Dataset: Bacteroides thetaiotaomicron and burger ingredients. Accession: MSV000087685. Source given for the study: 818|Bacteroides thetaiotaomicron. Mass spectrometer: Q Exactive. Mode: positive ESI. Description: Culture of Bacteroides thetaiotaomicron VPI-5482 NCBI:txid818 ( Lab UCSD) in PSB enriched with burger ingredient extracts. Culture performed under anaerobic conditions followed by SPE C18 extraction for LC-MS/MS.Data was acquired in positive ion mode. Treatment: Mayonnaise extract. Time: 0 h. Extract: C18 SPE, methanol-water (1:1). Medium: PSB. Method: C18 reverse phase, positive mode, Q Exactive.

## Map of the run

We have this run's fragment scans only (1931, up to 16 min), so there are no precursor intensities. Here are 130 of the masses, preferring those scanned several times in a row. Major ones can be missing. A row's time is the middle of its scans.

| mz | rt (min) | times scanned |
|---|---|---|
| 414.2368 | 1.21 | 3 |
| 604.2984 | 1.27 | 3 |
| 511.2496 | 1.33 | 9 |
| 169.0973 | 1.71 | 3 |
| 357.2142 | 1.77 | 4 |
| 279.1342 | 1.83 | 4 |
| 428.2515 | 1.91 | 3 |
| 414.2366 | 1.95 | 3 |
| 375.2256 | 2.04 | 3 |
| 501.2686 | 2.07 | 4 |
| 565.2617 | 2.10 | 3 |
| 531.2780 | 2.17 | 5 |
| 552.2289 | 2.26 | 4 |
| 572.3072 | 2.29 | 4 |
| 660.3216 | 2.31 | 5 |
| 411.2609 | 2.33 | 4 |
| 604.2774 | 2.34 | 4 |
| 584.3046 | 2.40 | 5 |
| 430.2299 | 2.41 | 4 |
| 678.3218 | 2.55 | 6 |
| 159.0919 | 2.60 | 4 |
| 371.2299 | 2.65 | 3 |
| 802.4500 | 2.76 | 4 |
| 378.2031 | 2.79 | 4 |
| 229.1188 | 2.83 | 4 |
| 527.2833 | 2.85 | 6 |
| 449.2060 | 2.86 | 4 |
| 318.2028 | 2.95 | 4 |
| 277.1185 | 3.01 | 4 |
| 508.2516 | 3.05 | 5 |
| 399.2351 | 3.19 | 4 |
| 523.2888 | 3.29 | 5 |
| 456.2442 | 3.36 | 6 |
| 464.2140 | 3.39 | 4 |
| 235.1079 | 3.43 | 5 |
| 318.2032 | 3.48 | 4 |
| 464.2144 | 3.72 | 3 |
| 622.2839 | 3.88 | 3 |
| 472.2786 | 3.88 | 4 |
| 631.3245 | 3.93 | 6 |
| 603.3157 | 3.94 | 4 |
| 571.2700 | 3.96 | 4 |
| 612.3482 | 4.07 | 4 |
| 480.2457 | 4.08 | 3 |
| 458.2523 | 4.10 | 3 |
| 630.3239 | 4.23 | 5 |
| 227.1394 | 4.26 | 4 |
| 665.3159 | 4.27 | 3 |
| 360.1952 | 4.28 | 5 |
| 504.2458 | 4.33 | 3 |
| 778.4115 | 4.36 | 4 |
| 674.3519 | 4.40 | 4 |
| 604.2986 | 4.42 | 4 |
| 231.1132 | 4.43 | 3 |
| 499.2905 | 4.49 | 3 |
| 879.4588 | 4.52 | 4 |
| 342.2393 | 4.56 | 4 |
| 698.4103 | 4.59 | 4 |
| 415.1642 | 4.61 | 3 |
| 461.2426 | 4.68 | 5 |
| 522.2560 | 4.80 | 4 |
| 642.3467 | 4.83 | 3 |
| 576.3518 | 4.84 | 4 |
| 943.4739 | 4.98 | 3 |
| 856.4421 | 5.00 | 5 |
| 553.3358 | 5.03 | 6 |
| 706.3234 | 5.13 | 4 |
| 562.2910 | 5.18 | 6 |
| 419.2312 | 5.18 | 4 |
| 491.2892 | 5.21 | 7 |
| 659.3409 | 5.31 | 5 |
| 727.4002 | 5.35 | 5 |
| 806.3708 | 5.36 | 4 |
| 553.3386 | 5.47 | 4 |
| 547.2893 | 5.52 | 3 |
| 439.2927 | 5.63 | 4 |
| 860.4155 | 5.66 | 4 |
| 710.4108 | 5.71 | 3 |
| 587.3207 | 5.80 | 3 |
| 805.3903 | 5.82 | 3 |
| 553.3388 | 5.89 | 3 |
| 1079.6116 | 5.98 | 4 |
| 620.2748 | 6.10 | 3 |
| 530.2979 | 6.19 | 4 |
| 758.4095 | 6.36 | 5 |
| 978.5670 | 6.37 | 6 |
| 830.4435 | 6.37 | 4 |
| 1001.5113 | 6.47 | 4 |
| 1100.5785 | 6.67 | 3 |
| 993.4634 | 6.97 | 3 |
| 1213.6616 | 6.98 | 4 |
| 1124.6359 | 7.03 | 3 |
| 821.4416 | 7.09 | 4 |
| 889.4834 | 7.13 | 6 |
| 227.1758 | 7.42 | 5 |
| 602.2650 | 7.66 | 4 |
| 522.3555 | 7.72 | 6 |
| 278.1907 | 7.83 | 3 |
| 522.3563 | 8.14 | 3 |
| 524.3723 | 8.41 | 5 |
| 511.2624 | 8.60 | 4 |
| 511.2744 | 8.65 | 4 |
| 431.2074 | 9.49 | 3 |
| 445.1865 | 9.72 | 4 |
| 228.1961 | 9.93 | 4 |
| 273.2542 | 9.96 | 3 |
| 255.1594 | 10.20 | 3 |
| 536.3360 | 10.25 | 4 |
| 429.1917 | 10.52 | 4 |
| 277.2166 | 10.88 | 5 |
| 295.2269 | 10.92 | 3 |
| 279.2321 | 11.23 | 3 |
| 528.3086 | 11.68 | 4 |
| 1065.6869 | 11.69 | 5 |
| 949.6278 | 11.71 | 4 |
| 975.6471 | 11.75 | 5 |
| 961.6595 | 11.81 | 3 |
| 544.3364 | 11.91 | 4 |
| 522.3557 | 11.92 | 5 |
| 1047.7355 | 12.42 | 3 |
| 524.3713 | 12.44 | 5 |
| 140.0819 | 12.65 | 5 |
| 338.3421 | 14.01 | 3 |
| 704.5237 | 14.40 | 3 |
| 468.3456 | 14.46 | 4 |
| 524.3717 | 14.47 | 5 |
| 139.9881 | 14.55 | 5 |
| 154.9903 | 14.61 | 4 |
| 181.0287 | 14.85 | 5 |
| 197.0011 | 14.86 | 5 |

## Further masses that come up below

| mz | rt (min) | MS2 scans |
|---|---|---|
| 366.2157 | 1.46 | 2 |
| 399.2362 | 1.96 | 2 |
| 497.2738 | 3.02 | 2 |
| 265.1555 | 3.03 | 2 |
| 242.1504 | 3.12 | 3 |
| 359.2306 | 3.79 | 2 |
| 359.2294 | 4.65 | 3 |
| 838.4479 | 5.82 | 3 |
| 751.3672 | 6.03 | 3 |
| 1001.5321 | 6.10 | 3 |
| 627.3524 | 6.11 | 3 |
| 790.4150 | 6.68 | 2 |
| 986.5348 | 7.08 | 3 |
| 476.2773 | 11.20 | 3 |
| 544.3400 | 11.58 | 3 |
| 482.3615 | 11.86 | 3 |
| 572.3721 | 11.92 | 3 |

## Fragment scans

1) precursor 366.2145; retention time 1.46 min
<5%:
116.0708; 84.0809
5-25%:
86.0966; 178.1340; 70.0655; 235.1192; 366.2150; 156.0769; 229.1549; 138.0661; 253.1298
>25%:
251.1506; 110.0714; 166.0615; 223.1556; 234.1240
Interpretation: [M+H]+ of C17H27N5O4; a weak lead is CC(C)CC(N)C(=O)NC(Cc1cnc[nH]1)C(=O)N1CCCC1C(=O)O or something close to it. Estimated probability 0.53.
Chance of each structure for C17H27N5O4 [M+H]+: 0.39 CC(C)CC(N)C(=O)NC(Cc1cnc[nH]1)C(=O)N1CCCC1C(=O)O | 0.17 CCC(C)C(N)C(=O)NC(Cc1cnc[nH]1)C(=O)N1CCCC1C(=O)O | 0.44 other
Peak formulas, by exact mass: 366.2150 C17H28N5O4+ (precursor) | 253.1298 C11H17N4O3+ | 251.1506 C12H19N4O2+ | 235.1192 C11H15N4O2+ | 234.1240 C12H16N3O2+ | 229.1549 C11H21N2O3+ | 223.1556 C11H19N4O+ | 178.1340 C10H16N3+ | 166.0615 C7H8N3O2+ | 156.0769 C6H10N3O2+ | 138.0661 C6H8N3O+ | 116.0708 C5H10NO2+ | 110.0714 C5H8N3+ | 86.0966 C5H12N+ | 84.0809 C5H10N+ | 70.0655 C4H8N+

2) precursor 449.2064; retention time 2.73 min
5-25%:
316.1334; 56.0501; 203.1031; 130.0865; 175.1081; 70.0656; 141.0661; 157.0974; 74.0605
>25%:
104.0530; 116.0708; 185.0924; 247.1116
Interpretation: [M+H]+ of C18H32N4O7S; a weak lead is CSCCC(NC(=O)C(NC(=O)C(N)C(C)O)C(C)O)C(=O)N1CCCC1C(=O)O or something close to it. Estimated probability 0.56. Class: Carboxylic acids and derivatives.
Peak formulas, by exact mass: 316.1334 C13H22N3O4S+ | 247.1116 C10H19N2O3S+ | 203.1031 C8H15N2O4+ | 185.0924 C8H13N2O3+ | 175.1081 C7H15N2O3+ | 157.0974 C7H13N2O2+ | 141.0661 C6H9N2O2+ | 130.0865 C6H12NO2+ | 116.0708 C5H10NO2+ | 104.0530 C4H10NS+ | 74.0605 C3H8NO+ | 70.0656 C4H8N+ | 56.0501 C3H6N+

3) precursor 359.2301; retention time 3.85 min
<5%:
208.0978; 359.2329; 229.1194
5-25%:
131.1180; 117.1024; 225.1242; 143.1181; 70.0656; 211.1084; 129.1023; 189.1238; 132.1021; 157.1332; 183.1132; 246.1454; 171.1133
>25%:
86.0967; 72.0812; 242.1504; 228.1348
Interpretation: [M+H]+ of C16H30N4O5; a weak lead is Leu-Gln-Val, CC(C)CC(N)C(=O)NC(CCC(N)=O)C(=O)NC(C(=O)O)C(C)C or something close to it. Estimated probability 0.52.
Chance of each structure for C16H30N4O5 [M+H]+: 0.07 Leu-Gln-Val, CC(C)CC(N)C(=O)NC(CCC(N)=O)C(=O)NC(C(=O)O)C(C)C | 0.05 Val-Gln-Ile, CCC(C)C(NC(=O)C(CCC(N)=O)NC(=O)C(N)C(C)C)C(=O)O | 0.04 Val-Gln-Leu, CC(C)CC(NC(=O)C(CCC(N)=O)NC(=O)C(N)C(C)C)C(=O)O | 0.84 other
Peak formulas, by exact mass: 359.2329 C16H31N4O5+ (precursor) | 246.1454 C10H20N3O4+ | 242.1504 C11H20N3O3+ | 229.1194 C10H17N2O4+ | 228.1348 C10H18N3O3+ | 225.1242 C11H17N2O3+ | 211.1084 C10H15N2O3+ | 189.1238 C8H17N2O3+ | 183.1132 C9H15N2O2+ | 171.1133 C8H15N2O2+ | 157.1332 C8H17N2O+ | 143.1181 C7H15N2O+ | 132.1021 C6H14NO2+ | 131.1180 C6H15N2O+ | 129.1023 C6H13N2O+ | 117.1024 C5H13N2O+ | 86.0967 C5H12N+ | 72.0812 C4H10N+ | 70.0656 C4H8N+

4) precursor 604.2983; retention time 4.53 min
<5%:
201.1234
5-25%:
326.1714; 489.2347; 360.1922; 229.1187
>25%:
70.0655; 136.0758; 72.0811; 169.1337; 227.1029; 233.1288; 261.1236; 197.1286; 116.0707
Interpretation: [M+H]+ of C29H41N5O9; a weak lead is beta-casochemotide-1, CC(C)C(NC(=O)C1CCCN1C(=O)C(N)Cc1ccc(O)cc1)C(=O)NC(CCC(=O)O)C(=O)N1CCCC1C(=O)O or something close to it. Estimated probability 0.53.
Chance of each structure for C29H41N5O9 [M+H]+: 0.50 beta-casochemotide-1, CC(C)C(NC(=O)C1CCCN1C(=O)C(N)Cc1ccc(O)cc1)C(=O)NC(CCC(=O)O)C(=O)N1CCCC1C(=O)O | 0.50 other
Peak formulas, by exact mass: 489.2347 C24H33N4O7+ | 360.1922 C19H26N3O4+ | 326.1714 C15H24N3O5+ | 261.1236 C14H17N2O3+ | 233.1288 C13H17N2O2+ | 229.1187 C10H17N2O4+ | 227.1029 C10H15N2O4+ | 201.1234 C9H17N2O3+ | 197.1286 C10H17N2O2+ | 169.1337 C9H17N2O+ | 136.0758 C8H10NO+ | 116.0707 C5H10NO2+ | 72.0811 C4H10N+ | 70.0655 C4H8N+

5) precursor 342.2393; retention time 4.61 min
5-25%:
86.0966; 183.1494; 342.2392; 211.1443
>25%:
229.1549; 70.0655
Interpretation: [M+H]+, C17H31N3O4, CCC(C)C(N)C(=O)N1CCCC1C(=O)NC(C(=O)O)C(C)CC, diprotin A [level 2] Stereochemistry is not determined.
Peak formulas, by exact mass: 342.2392 C17H32N3O4+ (precursor) | 229.1549 C11H21N2O3+ | 211.1443 C11H19N2O2+ | 183.1494 C10H19N2O+ | 86.0966 C5H12N+ | 70.0655 C4H8N+

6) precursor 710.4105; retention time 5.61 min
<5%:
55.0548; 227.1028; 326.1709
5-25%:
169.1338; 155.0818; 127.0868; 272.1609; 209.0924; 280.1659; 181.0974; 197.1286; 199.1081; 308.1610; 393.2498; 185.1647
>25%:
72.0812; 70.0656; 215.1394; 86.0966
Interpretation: [M+H]+ of C33H55N7O10; probably CC(C)CC(NC(=O)C(NC(=O)C1CCCN1C(=O)C(N)CCC(=O)O)C(C)C)C(=O)NCC(=O)N1CCCC1C(=O)NC(C(=O)O)C(C)C or a near isomer. Estimated probability 0.74.
Peak formulas, by exact mass: 326.1709 C15H24N3O5+ | 280.1659 C14H22N3O3+ | 227.1028 C10H15N2O4+ | 215.1394 C10H19N2O3+ | 209.0924 C10H13N2O3+ | 199.1081 C9H15N2O3+ | 197.1286 C10H17N2O2+ | 185.1647 C10H21N2O+ | 181.0974 C9H13N2O2+ | 169.1338 C9H17N2O+ | 155.0818 C7H11N2O2+ | 127.0868 C6H11N2O+ | 86.0966 C5H12N+ | 72.0812 C4H10N+ | 70.0656 C4H8N+ | 55.0548 C4H7+

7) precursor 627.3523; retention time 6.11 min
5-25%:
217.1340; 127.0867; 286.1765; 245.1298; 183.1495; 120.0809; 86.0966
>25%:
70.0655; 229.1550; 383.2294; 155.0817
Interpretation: [M+H]+ of C32H46N6O7; probably Isoleucine, L-prolyl-phenylalanyl-prolylglycyl-prolyl-, CCC(C)C(NC(=O)C1CCCN1C(=O)CNC(=O)C1CCCN1C(=O)C(Cc1ccccc1)NC(=O)C1CCCN1)C(=O)O or a near isomer. Estimated probability 0.74.
Peak formulas, by exact mass: 383.2294 C18H31N4O5+ | 286.1765 C13H24N3O4+ | 245.1298 C14H17N2O2+ | 229.1550 C11H21N2O3+ | 217.1340 C13H17N2O+ | 183.1495 C10H19N2O+ | 155.0817 C7H11N2O2+ | 127.0867 C6H11N2O+ | 120.0809 C8H10N+ | 86.0966 C5H12N+ | 70.0655 C4H8N+

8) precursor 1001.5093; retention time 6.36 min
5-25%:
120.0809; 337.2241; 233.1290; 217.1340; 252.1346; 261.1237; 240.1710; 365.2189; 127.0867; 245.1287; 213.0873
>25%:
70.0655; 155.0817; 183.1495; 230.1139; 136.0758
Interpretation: [M+H]+ of C50H68N10O12; a weak lead is CCC(C)C(NC(=O)C1CCCN1C(=O)CNC(=O)C1CCCN1C(=O)C(Cc1ccccc1)NC(=O)C1CCCN1C(=O)C(N)Cc1ccc(O)cc1)C(=O)N1CCCC1C(=O)NC(CC(N)=O)C(=O)O or something close to it. Estimated probability 0.51.
Chance of each structure for C50H68N10O12 [M+H]+: 0.41 CCC(C)C(NC(=O)C1CCCN1C(=O)CNC(=O)C1CCCN1C(=O)C(Cc1ccccc1)NC(=O)C1CCCN1C(=O)C(N)Cc1ccc(O)cc1)C(=O)N1CCCC1C(=O)NC(CC(N)=O)C(=O)O | 0.59 other
Peak formulas, by exact mass: 337.2241 C17H29N4O3+ | 261.1237 C14H17N2O3+ | 252.1346 C12H18N3O3+ | 245.1287 C14H17N2O2+ | 240.1710 C12H22N3O2+ | 233.1290 C13H17N2O2+ | 230.1139 C9H16N3O4+ | 217.1340 C13H17N2O+ | 213.0873 C9H13N2O4+ | 183.1495 C10H19N2O+ | 155.0817 C7H11N2O2+ | 136.0758 C8H10NO+ | 127.0867 C6H11N2O+ | 120.0809 C8H10N+ | 70.0655 C4H8N+

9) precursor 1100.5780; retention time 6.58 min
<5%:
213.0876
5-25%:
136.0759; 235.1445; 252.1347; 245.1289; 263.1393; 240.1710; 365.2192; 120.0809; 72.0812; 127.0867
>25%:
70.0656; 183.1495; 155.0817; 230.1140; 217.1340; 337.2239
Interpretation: [M+H]+ of C55H77N11O13; a weak lead is CCC(C)C(NC(=O)C1CCCN1C(=O)CNC(=O)C1CCCN1C(=O)C(Cc1ccccc1)NC(=O)C1CCCN1C(=O)C(Cc1ccc(O)cc1)NC(=O)C(N)C(C)C)C(=O)N1CCCC1C(=O)NC(CC(N)=O)C(=O)O or something close to it. Estimated probability 0.56. Class: Carboxylic acids and derivatives.
Peak formulas, by exact mass: 263.1393 C14H19N2O3+ | 252.1347 C12H18N3O3+ | 245.1289 C14H17N2O2+ | 240.1710 C12H22N3O2+ | 235.1445 C13H19N2O2+ | 230.1140 C9H16N3O4+ | 217.1340 C13H17N2O+ | 213.0876 C9H13N2O4+ | 183.1495 C10H19N2O+ | 155.0817 C7H11N2O2+ | 136.0759 C8H10NO+ | 127.0867 C6H11N2O+ | 120.0809 C8H10N+ | 72.0812 C4H10N+ | 70.0656 C4H8N+

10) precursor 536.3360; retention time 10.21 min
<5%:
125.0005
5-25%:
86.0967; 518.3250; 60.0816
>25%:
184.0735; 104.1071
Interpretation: Tentatively the lipid LPC 18:2;O (C26H50NO8P, [M+H]+). Estimated probability 0.95.
Peak formulas, by exact mass: 518.3250 C26H49NO7P+ (loss of H2O) | 184.0735 C5H15NO4P+ | 125.0005 C2H6O4P+ | 104.1071 C5H14NO+ | 86.0967 C5H12N+ | 60.0816 C3H10N+

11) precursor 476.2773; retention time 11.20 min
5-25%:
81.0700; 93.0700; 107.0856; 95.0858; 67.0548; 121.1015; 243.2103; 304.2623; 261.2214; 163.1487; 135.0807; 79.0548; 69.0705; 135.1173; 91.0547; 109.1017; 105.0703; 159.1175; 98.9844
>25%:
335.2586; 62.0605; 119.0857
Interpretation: LPE 18:3, C23H42NO7P, [M+H]+; lysophosphatidylethanolamine by its class-specific fragments.
Peak formulas, by exact mass: 335.2586 C21H35O3+ | 261.2214 C18H29O+ | 243.2103 C18H27+ | 163.1487 C12H19+ | 159.1175 C12H15+ | 135.1173 C10H15+ | 135.0807 C9H11O+ | 121.1015 C9H13+ | 119.0857 C9H11+ | 109.1017 C8H13+ | 107.0856 C8H11+ | 105.0703 C8H9+ | 98.9844 H4O4P+ | 95.0858 C7H11+ | 93.0700 C7H9+ | 91.0547 C7H7+ | 81.0700 C6H9+ | 79.0548 C6H7+ | 69.0705 C5H9+ | 67.0548 C5H7+ | 62.0605 C2H8NO+

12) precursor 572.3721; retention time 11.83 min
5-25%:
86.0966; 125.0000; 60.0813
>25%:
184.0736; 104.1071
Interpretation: Fragments are those of a lysophosphatidylcholine. Mass fits LPC 22:4, C30H54NO7P, as [M+H]+.
Peak formulas, by exact mass: 184.0736 C5H15NO4P+ | 125.0000 C2H6O4P+ | 104.1071 C5H14NO+ | 86.0966 C5H12N+ | 60.0813 C3H10N+

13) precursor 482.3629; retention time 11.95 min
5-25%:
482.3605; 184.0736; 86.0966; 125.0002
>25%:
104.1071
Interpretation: Lipid LPC O-16:0 (C24H52NO6P, [M+H]+), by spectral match.
Peak formulas, by exact mass: 482.3605 C24H53NO6P+ (precursor) | 184.0736 C5H15NO4P+ | 125.0002 C2H6O4P+ | 104.1071 C5H14NO+ | 86.0966 C5H12N+

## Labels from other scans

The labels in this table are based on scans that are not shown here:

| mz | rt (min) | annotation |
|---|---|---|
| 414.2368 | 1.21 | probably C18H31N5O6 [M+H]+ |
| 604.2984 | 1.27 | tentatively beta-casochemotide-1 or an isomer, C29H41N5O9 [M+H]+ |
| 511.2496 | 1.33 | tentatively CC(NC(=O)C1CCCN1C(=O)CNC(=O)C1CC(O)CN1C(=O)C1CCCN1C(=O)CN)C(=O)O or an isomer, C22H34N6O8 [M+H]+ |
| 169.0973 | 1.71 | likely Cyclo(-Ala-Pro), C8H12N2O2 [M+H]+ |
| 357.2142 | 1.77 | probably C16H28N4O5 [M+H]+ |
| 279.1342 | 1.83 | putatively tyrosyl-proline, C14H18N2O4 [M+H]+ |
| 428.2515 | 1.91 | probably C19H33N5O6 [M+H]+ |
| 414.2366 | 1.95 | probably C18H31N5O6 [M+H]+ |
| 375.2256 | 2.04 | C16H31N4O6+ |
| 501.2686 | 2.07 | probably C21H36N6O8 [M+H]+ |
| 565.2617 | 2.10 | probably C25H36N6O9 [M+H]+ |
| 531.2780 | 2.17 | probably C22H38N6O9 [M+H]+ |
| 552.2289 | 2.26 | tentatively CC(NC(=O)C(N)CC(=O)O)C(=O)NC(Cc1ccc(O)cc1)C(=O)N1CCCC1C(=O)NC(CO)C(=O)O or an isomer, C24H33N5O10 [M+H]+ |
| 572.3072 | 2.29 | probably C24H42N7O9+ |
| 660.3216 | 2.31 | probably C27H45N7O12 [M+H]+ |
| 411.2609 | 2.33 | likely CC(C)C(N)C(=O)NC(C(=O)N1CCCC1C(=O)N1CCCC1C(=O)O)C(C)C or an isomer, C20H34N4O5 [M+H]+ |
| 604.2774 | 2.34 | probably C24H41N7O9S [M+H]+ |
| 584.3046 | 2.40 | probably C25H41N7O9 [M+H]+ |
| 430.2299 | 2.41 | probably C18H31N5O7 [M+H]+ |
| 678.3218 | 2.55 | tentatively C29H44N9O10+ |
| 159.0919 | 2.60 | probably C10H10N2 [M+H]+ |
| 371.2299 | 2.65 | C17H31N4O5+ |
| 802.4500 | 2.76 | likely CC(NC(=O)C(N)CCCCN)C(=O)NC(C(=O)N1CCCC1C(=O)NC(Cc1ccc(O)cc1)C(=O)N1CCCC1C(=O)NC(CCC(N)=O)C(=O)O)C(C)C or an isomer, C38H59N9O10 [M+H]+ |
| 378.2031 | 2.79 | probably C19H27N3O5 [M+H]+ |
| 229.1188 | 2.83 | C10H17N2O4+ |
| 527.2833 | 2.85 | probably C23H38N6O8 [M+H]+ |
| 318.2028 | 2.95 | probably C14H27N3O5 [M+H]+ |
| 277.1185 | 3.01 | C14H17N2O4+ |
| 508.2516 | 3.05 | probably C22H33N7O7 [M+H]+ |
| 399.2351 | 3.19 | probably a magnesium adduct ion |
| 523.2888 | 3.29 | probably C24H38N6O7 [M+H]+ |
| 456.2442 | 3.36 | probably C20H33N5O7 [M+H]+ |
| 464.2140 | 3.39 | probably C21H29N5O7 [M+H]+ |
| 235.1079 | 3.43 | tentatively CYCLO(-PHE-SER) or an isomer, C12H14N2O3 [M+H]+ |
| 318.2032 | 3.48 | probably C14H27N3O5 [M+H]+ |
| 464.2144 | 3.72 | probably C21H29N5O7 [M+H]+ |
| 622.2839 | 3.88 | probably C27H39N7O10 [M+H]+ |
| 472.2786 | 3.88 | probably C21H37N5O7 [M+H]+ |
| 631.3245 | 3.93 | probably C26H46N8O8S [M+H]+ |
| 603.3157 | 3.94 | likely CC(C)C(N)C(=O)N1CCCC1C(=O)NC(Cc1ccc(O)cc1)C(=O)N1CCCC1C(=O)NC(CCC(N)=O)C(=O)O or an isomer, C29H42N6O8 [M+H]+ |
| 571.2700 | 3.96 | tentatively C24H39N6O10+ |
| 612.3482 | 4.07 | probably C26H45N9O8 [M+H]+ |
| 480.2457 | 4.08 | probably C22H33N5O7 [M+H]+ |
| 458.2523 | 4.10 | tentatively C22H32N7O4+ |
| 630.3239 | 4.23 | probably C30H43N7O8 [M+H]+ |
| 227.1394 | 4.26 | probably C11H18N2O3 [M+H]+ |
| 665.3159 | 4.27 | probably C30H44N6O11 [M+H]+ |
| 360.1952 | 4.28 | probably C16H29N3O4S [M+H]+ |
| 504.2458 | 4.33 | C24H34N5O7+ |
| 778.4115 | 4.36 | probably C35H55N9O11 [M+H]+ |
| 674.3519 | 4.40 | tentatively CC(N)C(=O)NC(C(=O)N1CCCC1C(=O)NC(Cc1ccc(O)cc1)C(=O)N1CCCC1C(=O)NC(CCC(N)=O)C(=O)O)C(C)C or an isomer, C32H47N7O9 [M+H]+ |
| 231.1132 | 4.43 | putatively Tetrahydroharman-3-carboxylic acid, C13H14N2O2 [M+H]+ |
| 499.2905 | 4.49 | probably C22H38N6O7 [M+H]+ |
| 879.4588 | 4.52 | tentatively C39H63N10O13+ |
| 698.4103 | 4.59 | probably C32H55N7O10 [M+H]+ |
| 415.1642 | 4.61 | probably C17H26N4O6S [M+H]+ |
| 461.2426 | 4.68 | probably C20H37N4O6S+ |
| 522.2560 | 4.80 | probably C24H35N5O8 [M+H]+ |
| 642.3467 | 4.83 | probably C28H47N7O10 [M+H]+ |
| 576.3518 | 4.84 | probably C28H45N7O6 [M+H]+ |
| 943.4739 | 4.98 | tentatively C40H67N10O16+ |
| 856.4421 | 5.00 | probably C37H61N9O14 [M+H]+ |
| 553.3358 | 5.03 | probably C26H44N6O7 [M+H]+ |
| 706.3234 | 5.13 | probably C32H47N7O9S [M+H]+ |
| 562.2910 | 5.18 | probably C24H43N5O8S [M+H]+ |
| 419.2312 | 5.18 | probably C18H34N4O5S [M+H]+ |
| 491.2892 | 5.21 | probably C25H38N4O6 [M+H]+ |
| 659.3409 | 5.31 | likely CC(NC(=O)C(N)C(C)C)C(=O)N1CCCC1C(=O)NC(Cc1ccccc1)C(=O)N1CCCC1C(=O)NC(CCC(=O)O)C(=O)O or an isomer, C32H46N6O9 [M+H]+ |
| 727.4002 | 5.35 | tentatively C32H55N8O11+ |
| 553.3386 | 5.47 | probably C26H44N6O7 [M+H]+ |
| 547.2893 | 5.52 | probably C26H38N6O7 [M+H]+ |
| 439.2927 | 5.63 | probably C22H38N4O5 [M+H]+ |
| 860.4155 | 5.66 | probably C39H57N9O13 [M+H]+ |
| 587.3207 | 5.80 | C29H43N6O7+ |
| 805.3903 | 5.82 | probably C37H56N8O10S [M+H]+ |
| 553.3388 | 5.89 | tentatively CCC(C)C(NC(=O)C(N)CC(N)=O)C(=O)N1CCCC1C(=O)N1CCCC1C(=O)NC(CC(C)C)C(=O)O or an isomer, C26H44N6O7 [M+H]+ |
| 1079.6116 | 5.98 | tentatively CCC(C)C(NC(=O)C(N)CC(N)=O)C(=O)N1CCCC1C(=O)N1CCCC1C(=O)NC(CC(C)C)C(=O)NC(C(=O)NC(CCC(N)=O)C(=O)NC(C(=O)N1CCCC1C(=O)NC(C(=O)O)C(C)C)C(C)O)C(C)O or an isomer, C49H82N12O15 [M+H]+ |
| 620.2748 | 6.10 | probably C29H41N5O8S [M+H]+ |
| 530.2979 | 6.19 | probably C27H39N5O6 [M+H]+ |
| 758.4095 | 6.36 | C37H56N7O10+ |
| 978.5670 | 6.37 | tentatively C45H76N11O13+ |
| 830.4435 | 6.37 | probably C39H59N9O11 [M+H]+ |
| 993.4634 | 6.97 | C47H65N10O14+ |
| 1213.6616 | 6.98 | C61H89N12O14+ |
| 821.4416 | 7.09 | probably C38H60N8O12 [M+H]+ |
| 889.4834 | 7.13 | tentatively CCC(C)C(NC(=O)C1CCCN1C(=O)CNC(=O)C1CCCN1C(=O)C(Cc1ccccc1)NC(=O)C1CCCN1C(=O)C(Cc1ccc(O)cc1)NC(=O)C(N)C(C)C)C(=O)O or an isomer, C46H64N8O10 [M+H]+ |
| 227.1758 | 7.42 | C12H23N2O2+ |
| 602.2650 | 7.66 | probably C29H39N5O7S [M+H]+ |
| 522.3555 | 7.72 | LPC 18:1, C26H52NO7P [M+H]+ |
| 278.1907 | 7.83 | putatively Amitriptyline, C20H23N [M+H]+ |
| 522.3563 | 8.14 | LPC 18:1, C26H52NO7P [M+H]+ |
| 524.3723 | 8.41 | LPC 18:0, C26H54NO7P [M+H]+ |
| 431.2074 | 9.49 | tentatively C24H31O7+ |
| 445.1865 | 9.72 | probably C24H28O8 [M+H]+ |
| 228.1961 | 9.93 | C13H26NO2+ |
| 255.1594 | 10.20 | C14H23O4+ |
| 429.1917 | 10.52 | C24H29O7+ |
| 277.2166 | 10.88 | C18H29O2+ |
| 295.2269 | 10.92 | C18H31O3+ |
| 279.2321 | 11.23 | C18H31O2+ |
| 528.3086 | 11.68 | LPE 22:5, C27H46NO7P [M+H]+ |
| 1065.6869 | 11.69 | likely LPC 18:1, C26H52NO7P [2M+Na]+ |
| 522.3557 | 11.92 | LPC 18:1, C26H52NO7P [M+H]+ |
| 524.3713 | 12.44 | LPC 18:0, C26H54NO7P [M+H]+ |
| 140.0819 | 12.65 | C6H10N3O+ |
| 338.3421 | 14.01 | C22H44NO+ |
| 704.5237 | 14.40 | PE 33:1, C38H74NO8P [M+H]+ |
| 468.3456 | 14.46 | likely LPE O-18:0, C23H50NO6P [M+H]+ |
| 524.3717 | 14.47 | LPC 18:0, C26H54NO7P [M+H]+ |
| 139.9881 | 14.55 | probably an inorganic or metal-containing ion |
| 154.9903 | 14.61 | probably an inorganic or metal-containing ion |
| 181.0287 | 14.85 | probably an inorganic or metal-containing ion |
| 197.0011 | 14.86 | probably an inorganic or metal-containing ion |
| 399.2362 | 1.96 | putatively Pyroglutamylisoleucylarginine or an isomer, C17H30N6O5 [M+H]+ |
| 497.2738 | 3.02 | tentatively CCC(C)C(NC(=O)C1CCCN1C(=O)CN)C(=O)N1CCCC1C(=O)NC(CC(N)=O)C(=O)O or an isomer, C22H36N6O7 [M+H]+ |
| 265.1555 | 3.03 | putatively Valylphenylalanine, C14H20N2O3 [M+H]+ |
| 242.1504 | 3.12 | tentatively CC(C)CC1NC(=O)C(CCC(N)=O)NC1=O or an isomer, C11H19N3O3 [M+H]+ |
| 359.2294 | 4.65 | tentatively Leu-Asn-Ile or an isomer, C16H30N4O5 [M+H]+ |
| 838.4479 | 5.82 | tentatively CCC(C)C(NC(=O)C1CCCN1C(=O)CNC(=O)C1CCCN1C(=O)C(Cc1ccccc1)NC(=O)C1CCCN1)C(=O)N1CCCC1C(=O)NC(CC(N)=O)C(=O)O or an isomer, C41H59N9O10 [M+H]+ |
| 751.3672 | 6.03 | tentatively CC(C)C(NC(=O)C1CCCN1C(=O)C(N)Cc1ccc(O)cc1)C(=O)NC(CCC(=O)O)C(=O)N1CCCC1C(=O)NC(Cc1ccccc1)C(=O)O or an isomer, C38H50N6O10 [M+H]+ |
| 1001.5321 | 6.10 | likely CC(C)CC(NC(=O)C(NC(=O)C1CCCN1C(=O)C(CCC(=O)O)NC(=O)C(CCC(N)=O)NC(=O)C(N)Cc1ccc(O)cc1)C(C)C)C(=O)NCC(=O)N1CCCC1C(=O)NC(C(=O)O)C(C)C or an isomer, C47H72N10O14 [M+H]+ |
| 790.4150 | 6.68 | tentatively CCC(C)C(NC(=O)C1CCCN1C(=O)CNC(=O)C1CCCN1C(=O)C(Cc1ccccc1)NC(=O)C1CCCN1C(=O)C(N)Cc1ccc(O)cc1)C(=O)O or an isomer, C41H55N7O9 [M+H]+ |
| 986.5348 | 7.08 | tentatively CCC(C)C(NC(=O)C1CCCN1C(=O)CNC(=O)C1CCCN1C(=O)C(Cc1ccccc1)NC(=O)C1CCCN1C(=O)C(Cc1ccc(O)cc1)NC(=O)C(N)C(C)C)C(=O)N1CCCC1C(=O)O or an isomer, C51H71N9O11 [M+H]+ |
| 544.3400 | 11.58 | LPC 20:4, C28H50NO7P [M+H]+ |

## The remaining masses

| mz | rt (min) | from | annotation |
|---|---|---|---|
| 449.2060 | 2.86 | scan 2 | tentatively CSCCC(NC(=O)C(NC(=O)C(N)C(C)O)C(C)O)C(=O)N1CCCC1C(=O)O or an isomer, C18H32N4O7S [M+H]+ |
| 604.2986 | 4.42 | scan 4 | tentatively beta-casochemotide-1 or an isomer, C29H41N5O9 [M+H]+ |
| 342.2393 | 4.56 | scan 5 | putatively diprotin A or an isomer, C17H31N3O4 [M+H]+ |
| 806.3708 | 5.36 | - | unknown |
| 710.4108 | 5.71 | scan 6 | likely CC(C)CC(NC(=O)C(NC(=O)C1CCCN1C(=O)C(N)CCC(=O)O)C(C)C)C(=O)NCC(=O)N1CCCC1C(=O)NC(C(=O)O)C(C)C or an isomer, C33H55N7O10 [M+H]+ |
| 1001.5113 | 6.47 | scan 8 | tentatively CCC(C)C(NC(=O)C1CCCN1C(=O)CNC(=O)C1CCCN1C(=O)C(Cc1ccccc1)NC(=O)C1CCCN1C(=O)C(N)Cc1ccc(O)cc1)C(=O)N1CCCC1C(=O)NC(CC(N)=O)C(=O)O or an isomer, C50H68N10O12 [M+H]+ |
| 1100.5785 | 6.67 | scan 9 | tentatively CCC(C)C(NC(=O)C1CCCN1C(=O)CNC(=O)C1CCCN1C(=O)C(Cc1ccccc1)NC(=O)C1CCCN1C(=O)C(Cc1ccc(O)cc1)NC(=O)C(N)C(C)C)C(=O)N1CCCC1C(=O)NC(CC(N)=O)C(=O)O or an isomer, C55H77N11O13 [M+H]+ |
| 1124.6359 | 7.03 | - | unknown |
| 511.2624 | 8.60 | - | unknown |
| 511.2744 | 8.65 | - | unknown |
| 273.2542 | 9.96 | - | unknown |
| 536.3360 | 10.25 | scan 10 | tentatively LPC 18:2;O, C26H50NO8P [M+H]+ |
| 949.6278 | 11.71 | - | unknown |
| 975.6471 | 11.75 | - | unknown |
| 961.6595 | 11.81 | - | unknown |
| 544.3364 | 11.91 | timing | probably [M+Na]+ of the molecule that gives 522.3557 (LPC 18:1) |
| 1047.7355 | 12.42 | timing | probably [2M+H]+ of the molecule that gives 524.3713 (LPC 18:0) |
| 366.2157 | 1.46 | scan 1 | tentatively CC(C)CC(N)C(=O)NC(Cc1cnc[nH]1)C(=O)N1CCCC1C(=O)O or an isomer, C17H27N5O4 [M+H]+ |
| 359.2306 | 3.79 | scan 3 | tentatively Leu-Gln-Val or an isomer, C16H30N4O5 [M+H]+ |
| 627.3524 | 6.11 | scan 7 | likely Isoleucine, L-prolyl-phenylalanyl-prolylglycyl-prolyl- or an isomer, C32H46N6O7 [M+H]+ |
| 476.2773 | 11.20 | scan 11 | LPE 18:3, C23H42NO7P [M+H]+ |
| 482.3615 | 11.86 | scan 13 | putatively LPC O-16:0, C24H52NO6P [M+H]+ |
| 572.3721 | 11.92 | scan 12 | LPC 22:4, C30H54NO7P [M+H]+ |

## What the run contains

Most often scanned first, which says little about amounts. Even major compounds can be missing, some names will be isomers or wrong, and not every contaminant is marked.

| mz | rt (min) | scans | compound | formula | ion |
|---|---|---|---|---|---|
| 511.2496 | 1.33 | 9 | tentatively CC(NC(=O)C1CCCN1C(=O)CNC(=O)C1CC(O)CN1C(=O)C1CCCN1C(=O)CN)C(=O)O or an isomer | C22H34N6O8 | [M+H]+ |
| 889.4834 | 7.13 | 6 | tentatively CCC(C)C(NC(=O)C1CCCN1C(=O)CNC(=O)C1CCCN1C(=O)C(Cc1ccccc1)NC(=O)C1CCCN1C(=O)C(Cc1ccc(O)cc1)NC(=O)C(N)C(C)C)C(=O)O or an isomer | C46H64N8O10 | [M+H]+ |
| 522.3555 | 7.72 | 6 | LPC 18:1 | C26H52NO7P | [M+H]+ |
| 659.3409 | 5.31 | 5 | likely CC(NC(=O)C(N)C(C)C)C(=O)N1CCCC1C(=O)NC(Cc1ccccc1)C(=O)N1CCCC1C(=O)NC(CCC(=O)O)C(=O)O or an isomer | C32H46N6O9 | [M+H]+ |
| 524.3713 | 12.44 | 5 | LPC 18:0 | C26H54NO7P | [M+H]+ |
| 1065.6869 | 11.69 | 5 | likely LPC 18:1 | C26H52NO7P | [2M+Na]+ |
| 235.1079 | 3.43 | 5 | tentatively CYCLO(-PHE-SER) or an isomer | C12H14N2O3 | [M+H]+ |
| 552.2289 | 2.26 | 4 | tentatively CC(NC(=O)C(N)CC(=O)O)C(=O)NC(Cc1ccc(O)cc1)C(=O)N1CCCC1C(=O)NC(CO)C(=O)O or an isomer | C24H33N5O10 | [M+H]+ |
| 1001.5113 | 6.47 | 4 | tentatively CCC(C)C(NC(=O)C1CCCN1C(=O)CNC(=O)C1CCCN1C(=O)C(Cc1ccccc1)NC(=O)C1CCCN1C(=O)C(N)Cc1ccc(O)cc1)C(=O)N1CCCC1C(=O)NC(CC(N)=O)C(=O)O or an isomer | C50H68N10O12 | [M+H]+ |
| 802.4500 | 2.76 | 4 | likely CC(NC(=O)C(N)CCCCN)C(=O)NC(C(=O)N1CCCC1C(=O)NC(Cc1ccc(O)cc1)C(=O)N1CCCC1C(=O)NC(CCC(N)=O)C(=O)O)C(C)C or an isomer | C38H59N9O10 | [M+H]+ |
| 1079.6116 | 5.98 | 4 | tentatively CCC(C)C(NC(=O)C(N)CC(N)=O)C(=O)N1CCCC1C(=O)N1CCCC1C(=O)NC(CC(C)C)C(=O)NC(C(=O)NC(CCC(N)=O)C(=O)NC(C(=O)N1CCCC1C(=O)NC(C(=O)O)C(C)C)C(C)O)C(C)O or an isomer | C49H82N12O15 | [M+H]+ |
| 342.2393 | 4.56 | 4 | putatively diprotin A or an isomer | C17H31N3O4 | [M+H]+ |
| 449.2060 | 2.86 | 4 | tentatively CSCCC(NC(=O)C(NC(=O)C(N)C(C)O)C(C)O)C(=O)N1CCCC1C(=O)O or an isomer | C18H32N4O7S | [M+H]+ |
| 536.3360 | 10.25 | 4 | tentatively LPC 18:2;O | C26H50NO8P | [M+H]+ |
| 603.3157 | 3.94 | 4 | likely CC(C)C(N)C(=O)N1CCCC1C(=O)NC(Cc1ccc(O)cc1)C(=O)N1CCCC1C(=O)NC(CCC(N)=O)C(=O)O or an isomer | C29H42N6O8 | [M+H]+ |
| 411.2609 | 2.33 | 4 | likely CC(C)C(N)C(=O)NC(C(=O)N1CCCC1C(=O)N1CCCC1C(=O)O)C(C)C or an isomer | C20H34N4O5 | [M+H]+ |
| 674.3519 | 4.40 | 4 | tentatively CC(N)C(=O)NC(C(=O)N1CCCC1C(=O)NC(Cc1ccc(O)cc1)C(=O)N1CCCC1C(=O)NC(CCC(N)=O)C(=O)O)C(C)C or an isomer | C32H47N7O9 | [M+H]+ |
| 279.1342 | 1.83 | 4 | putatively tyrosyl-proline | C14H18N2O4 | [M+H]+ |
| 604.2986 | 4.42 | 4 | tentatively beta-casochemotide-1 or an isomer | C29H41N5O9 | [M+H]+ |
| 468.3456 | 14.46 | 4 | likely LPE O-18:0 | C23H50NO6P | [M+H]+ |
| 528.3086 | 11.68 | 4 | LPE 22:5 | C27H46NO7P | [M+H]+ |
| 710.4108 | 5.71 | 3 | likely CC(C)CC(NC(=O)C(NC(=O)C1CCCN1C(=O)C(N)CCC(=O)O)C(C)C)C(=O)NCC(=O)N1CCCC1C(=O)NC(C(=O)O)C(C)C or an isomer | C33H55N7O10 | [M+H]+ |
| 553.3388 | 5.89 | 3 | tentatively CCC(C)C(NC(=O)C(N)CC(N)=O)C(=O)N1CCCC1C(=O)N1CCCC1C(=O)NC(CC(C)C)C(=O)O or an isomer | C26H44N6O7 | [M+H]+ |
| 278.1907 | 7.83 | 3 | putatively Amitriptyline | C20H23N | [M+H]+ |
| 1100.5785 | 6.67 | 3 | tentatively CCC(C)C(NC(=O)C1CCCN1C(=O)CNC(=O)C1CCCN1C(=O)C(Cc1ccccc1)NC(=O)C1CCCN1C(=O)C(Cc1ccc(O)cc1)NC(=O)C(N)C(C)C)C(=O)N1CCCC1C(=O)NC(CC(N)=O)C(=O)O or an isomer | C55H77N11O13 | [M+H]+ |
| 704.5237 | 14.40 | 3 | PE 33:1 | C38H74NO8P | [M+H]+ |
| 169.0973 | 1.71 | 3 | likely Cyclo(-Ala-Pro) | C8H12N2O2 | [M+H]+ |
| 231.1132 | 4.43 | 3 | putatively Tetrahydroharman-3-carboxylic acid | C13H14N2O2 | [M+H]+ |
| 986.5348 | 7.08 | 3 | tentatively CCC(C)C(NC(=O)C1CCCN1C(=O)CNC(=O)C1CCCN1C(=O)C(Cc1ccccc1)NC(=O)C1CCCN1C(=O)C(Cc1ccc(O)cc1)NC(=O)C(N)C(C)C)C(=O)N1CCCC1C(=O)O or an isomer | C51H71N9O11 | [M+H]+ |
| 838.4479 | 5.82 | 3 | tentatively CCC(C)C(NC(=O)C1CCCN1C(=O)CNC(=O)C1CCCN1C(=O)C(Cc1ccccc1)NC(=O)C1CCCN1)C(=O)N1CCCC1C(=O)NC(CC(N)=O)C(=O)O or an isomer | C41H59N9O10 | [M+H]+ |
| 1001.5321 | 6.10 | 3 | likely CC(C)CC(NC(=O)C(NC(=O)C1CCCN1C(=O)C(CCC(=O)O)NC(=O)C(CCC(N)=O)NC(=O)C(N)Cc1ccc(O)cc1)C(C)C)C(=O)NCC(=O)N1CCCC1C(=O)NC(C(=O)O)C(C)C or an isomer | C47H72N10O14 | [M+H]+ |
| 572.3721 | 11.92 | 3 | LPC 22:4 | C30H54NO7P | [M+H]+ |
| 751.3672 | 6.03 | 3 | tentatively CC(C)C(NC(=O)C1CCCN1C(=O)C(N)Cc1ccc(O)cc1)C(=O)NC(CCC(=O)O)C(=O)N1CCCC1C(=O)NC(Cc1ccccc1)C(=O)O or an isomer | C38H50N6O10 | [M+H]+ |
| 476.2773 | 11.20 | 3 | LPE 18:3 | C23H42NO7P | [M+H]+ |
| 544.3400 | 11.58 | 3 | LPC 20:4 | C28H50NO7P | [M+H]+ |
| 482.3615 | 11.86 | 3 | putatively LPC O-16:0 | C24H52NO6P | [M+H]+ |
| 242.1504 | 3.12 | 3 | tentatively CC(C)CC1NC(=O)C(CCC(N)=O)NC1=O or an isomer | C11H19N3O3 | [M+H]+ |
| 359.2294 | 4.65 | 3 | tentatively Leu-Asn-Ile or an isomer | C16H30N4O5 | [M+H]+ |
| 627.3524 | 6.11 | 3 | likely Isoleucine, L-prolyl-phenylalanyl-prolylglycyl-prolyl- or an isomer | C32H46N6O7 | [M+H]+ |
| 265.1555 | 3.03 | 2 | putatively Valylphenylalanine | C14H20N2O3 | [M+H]+ |
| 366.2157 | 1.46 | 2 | tentatively CC(C)CC(N)C(=O)NC(Cc1cnc[nH]1)C(=O)N1CCCC1C(=O)O or an isomer | C17H27N5O4 | [M+H]+ |
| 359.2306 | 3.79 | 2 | tentatively Leu-Gln-Val or an isomer | C16H30N4O5 | [M+H]+ |
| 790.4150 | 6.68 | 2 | tentatively CCC(C)C(NC(=O)C1CCCN1C(=O)CNC(=O)C1CCCN1C(=O)C(Cc1ccccc1)NC(=O)C1CCCN1C(=O)C(N)Cc1ccc(O)cc1)C(=O)O or an isomer | C41H55N7O9 | [M+H]+ |
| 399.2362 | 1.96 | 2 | putatively Pyroglutamylisoleucylarginine or an isomer | C17H30N6O5 | [M+H]+ |
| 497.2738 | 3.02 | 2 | tentatively CCC(C)C(NC(=O)C1CCCN1C(=O)CN)C(=O)N1CCCC1C(=O)NC(CC(N)=O)C(=O)O or an isomer | C22H36N6O7 | [M+H]+ |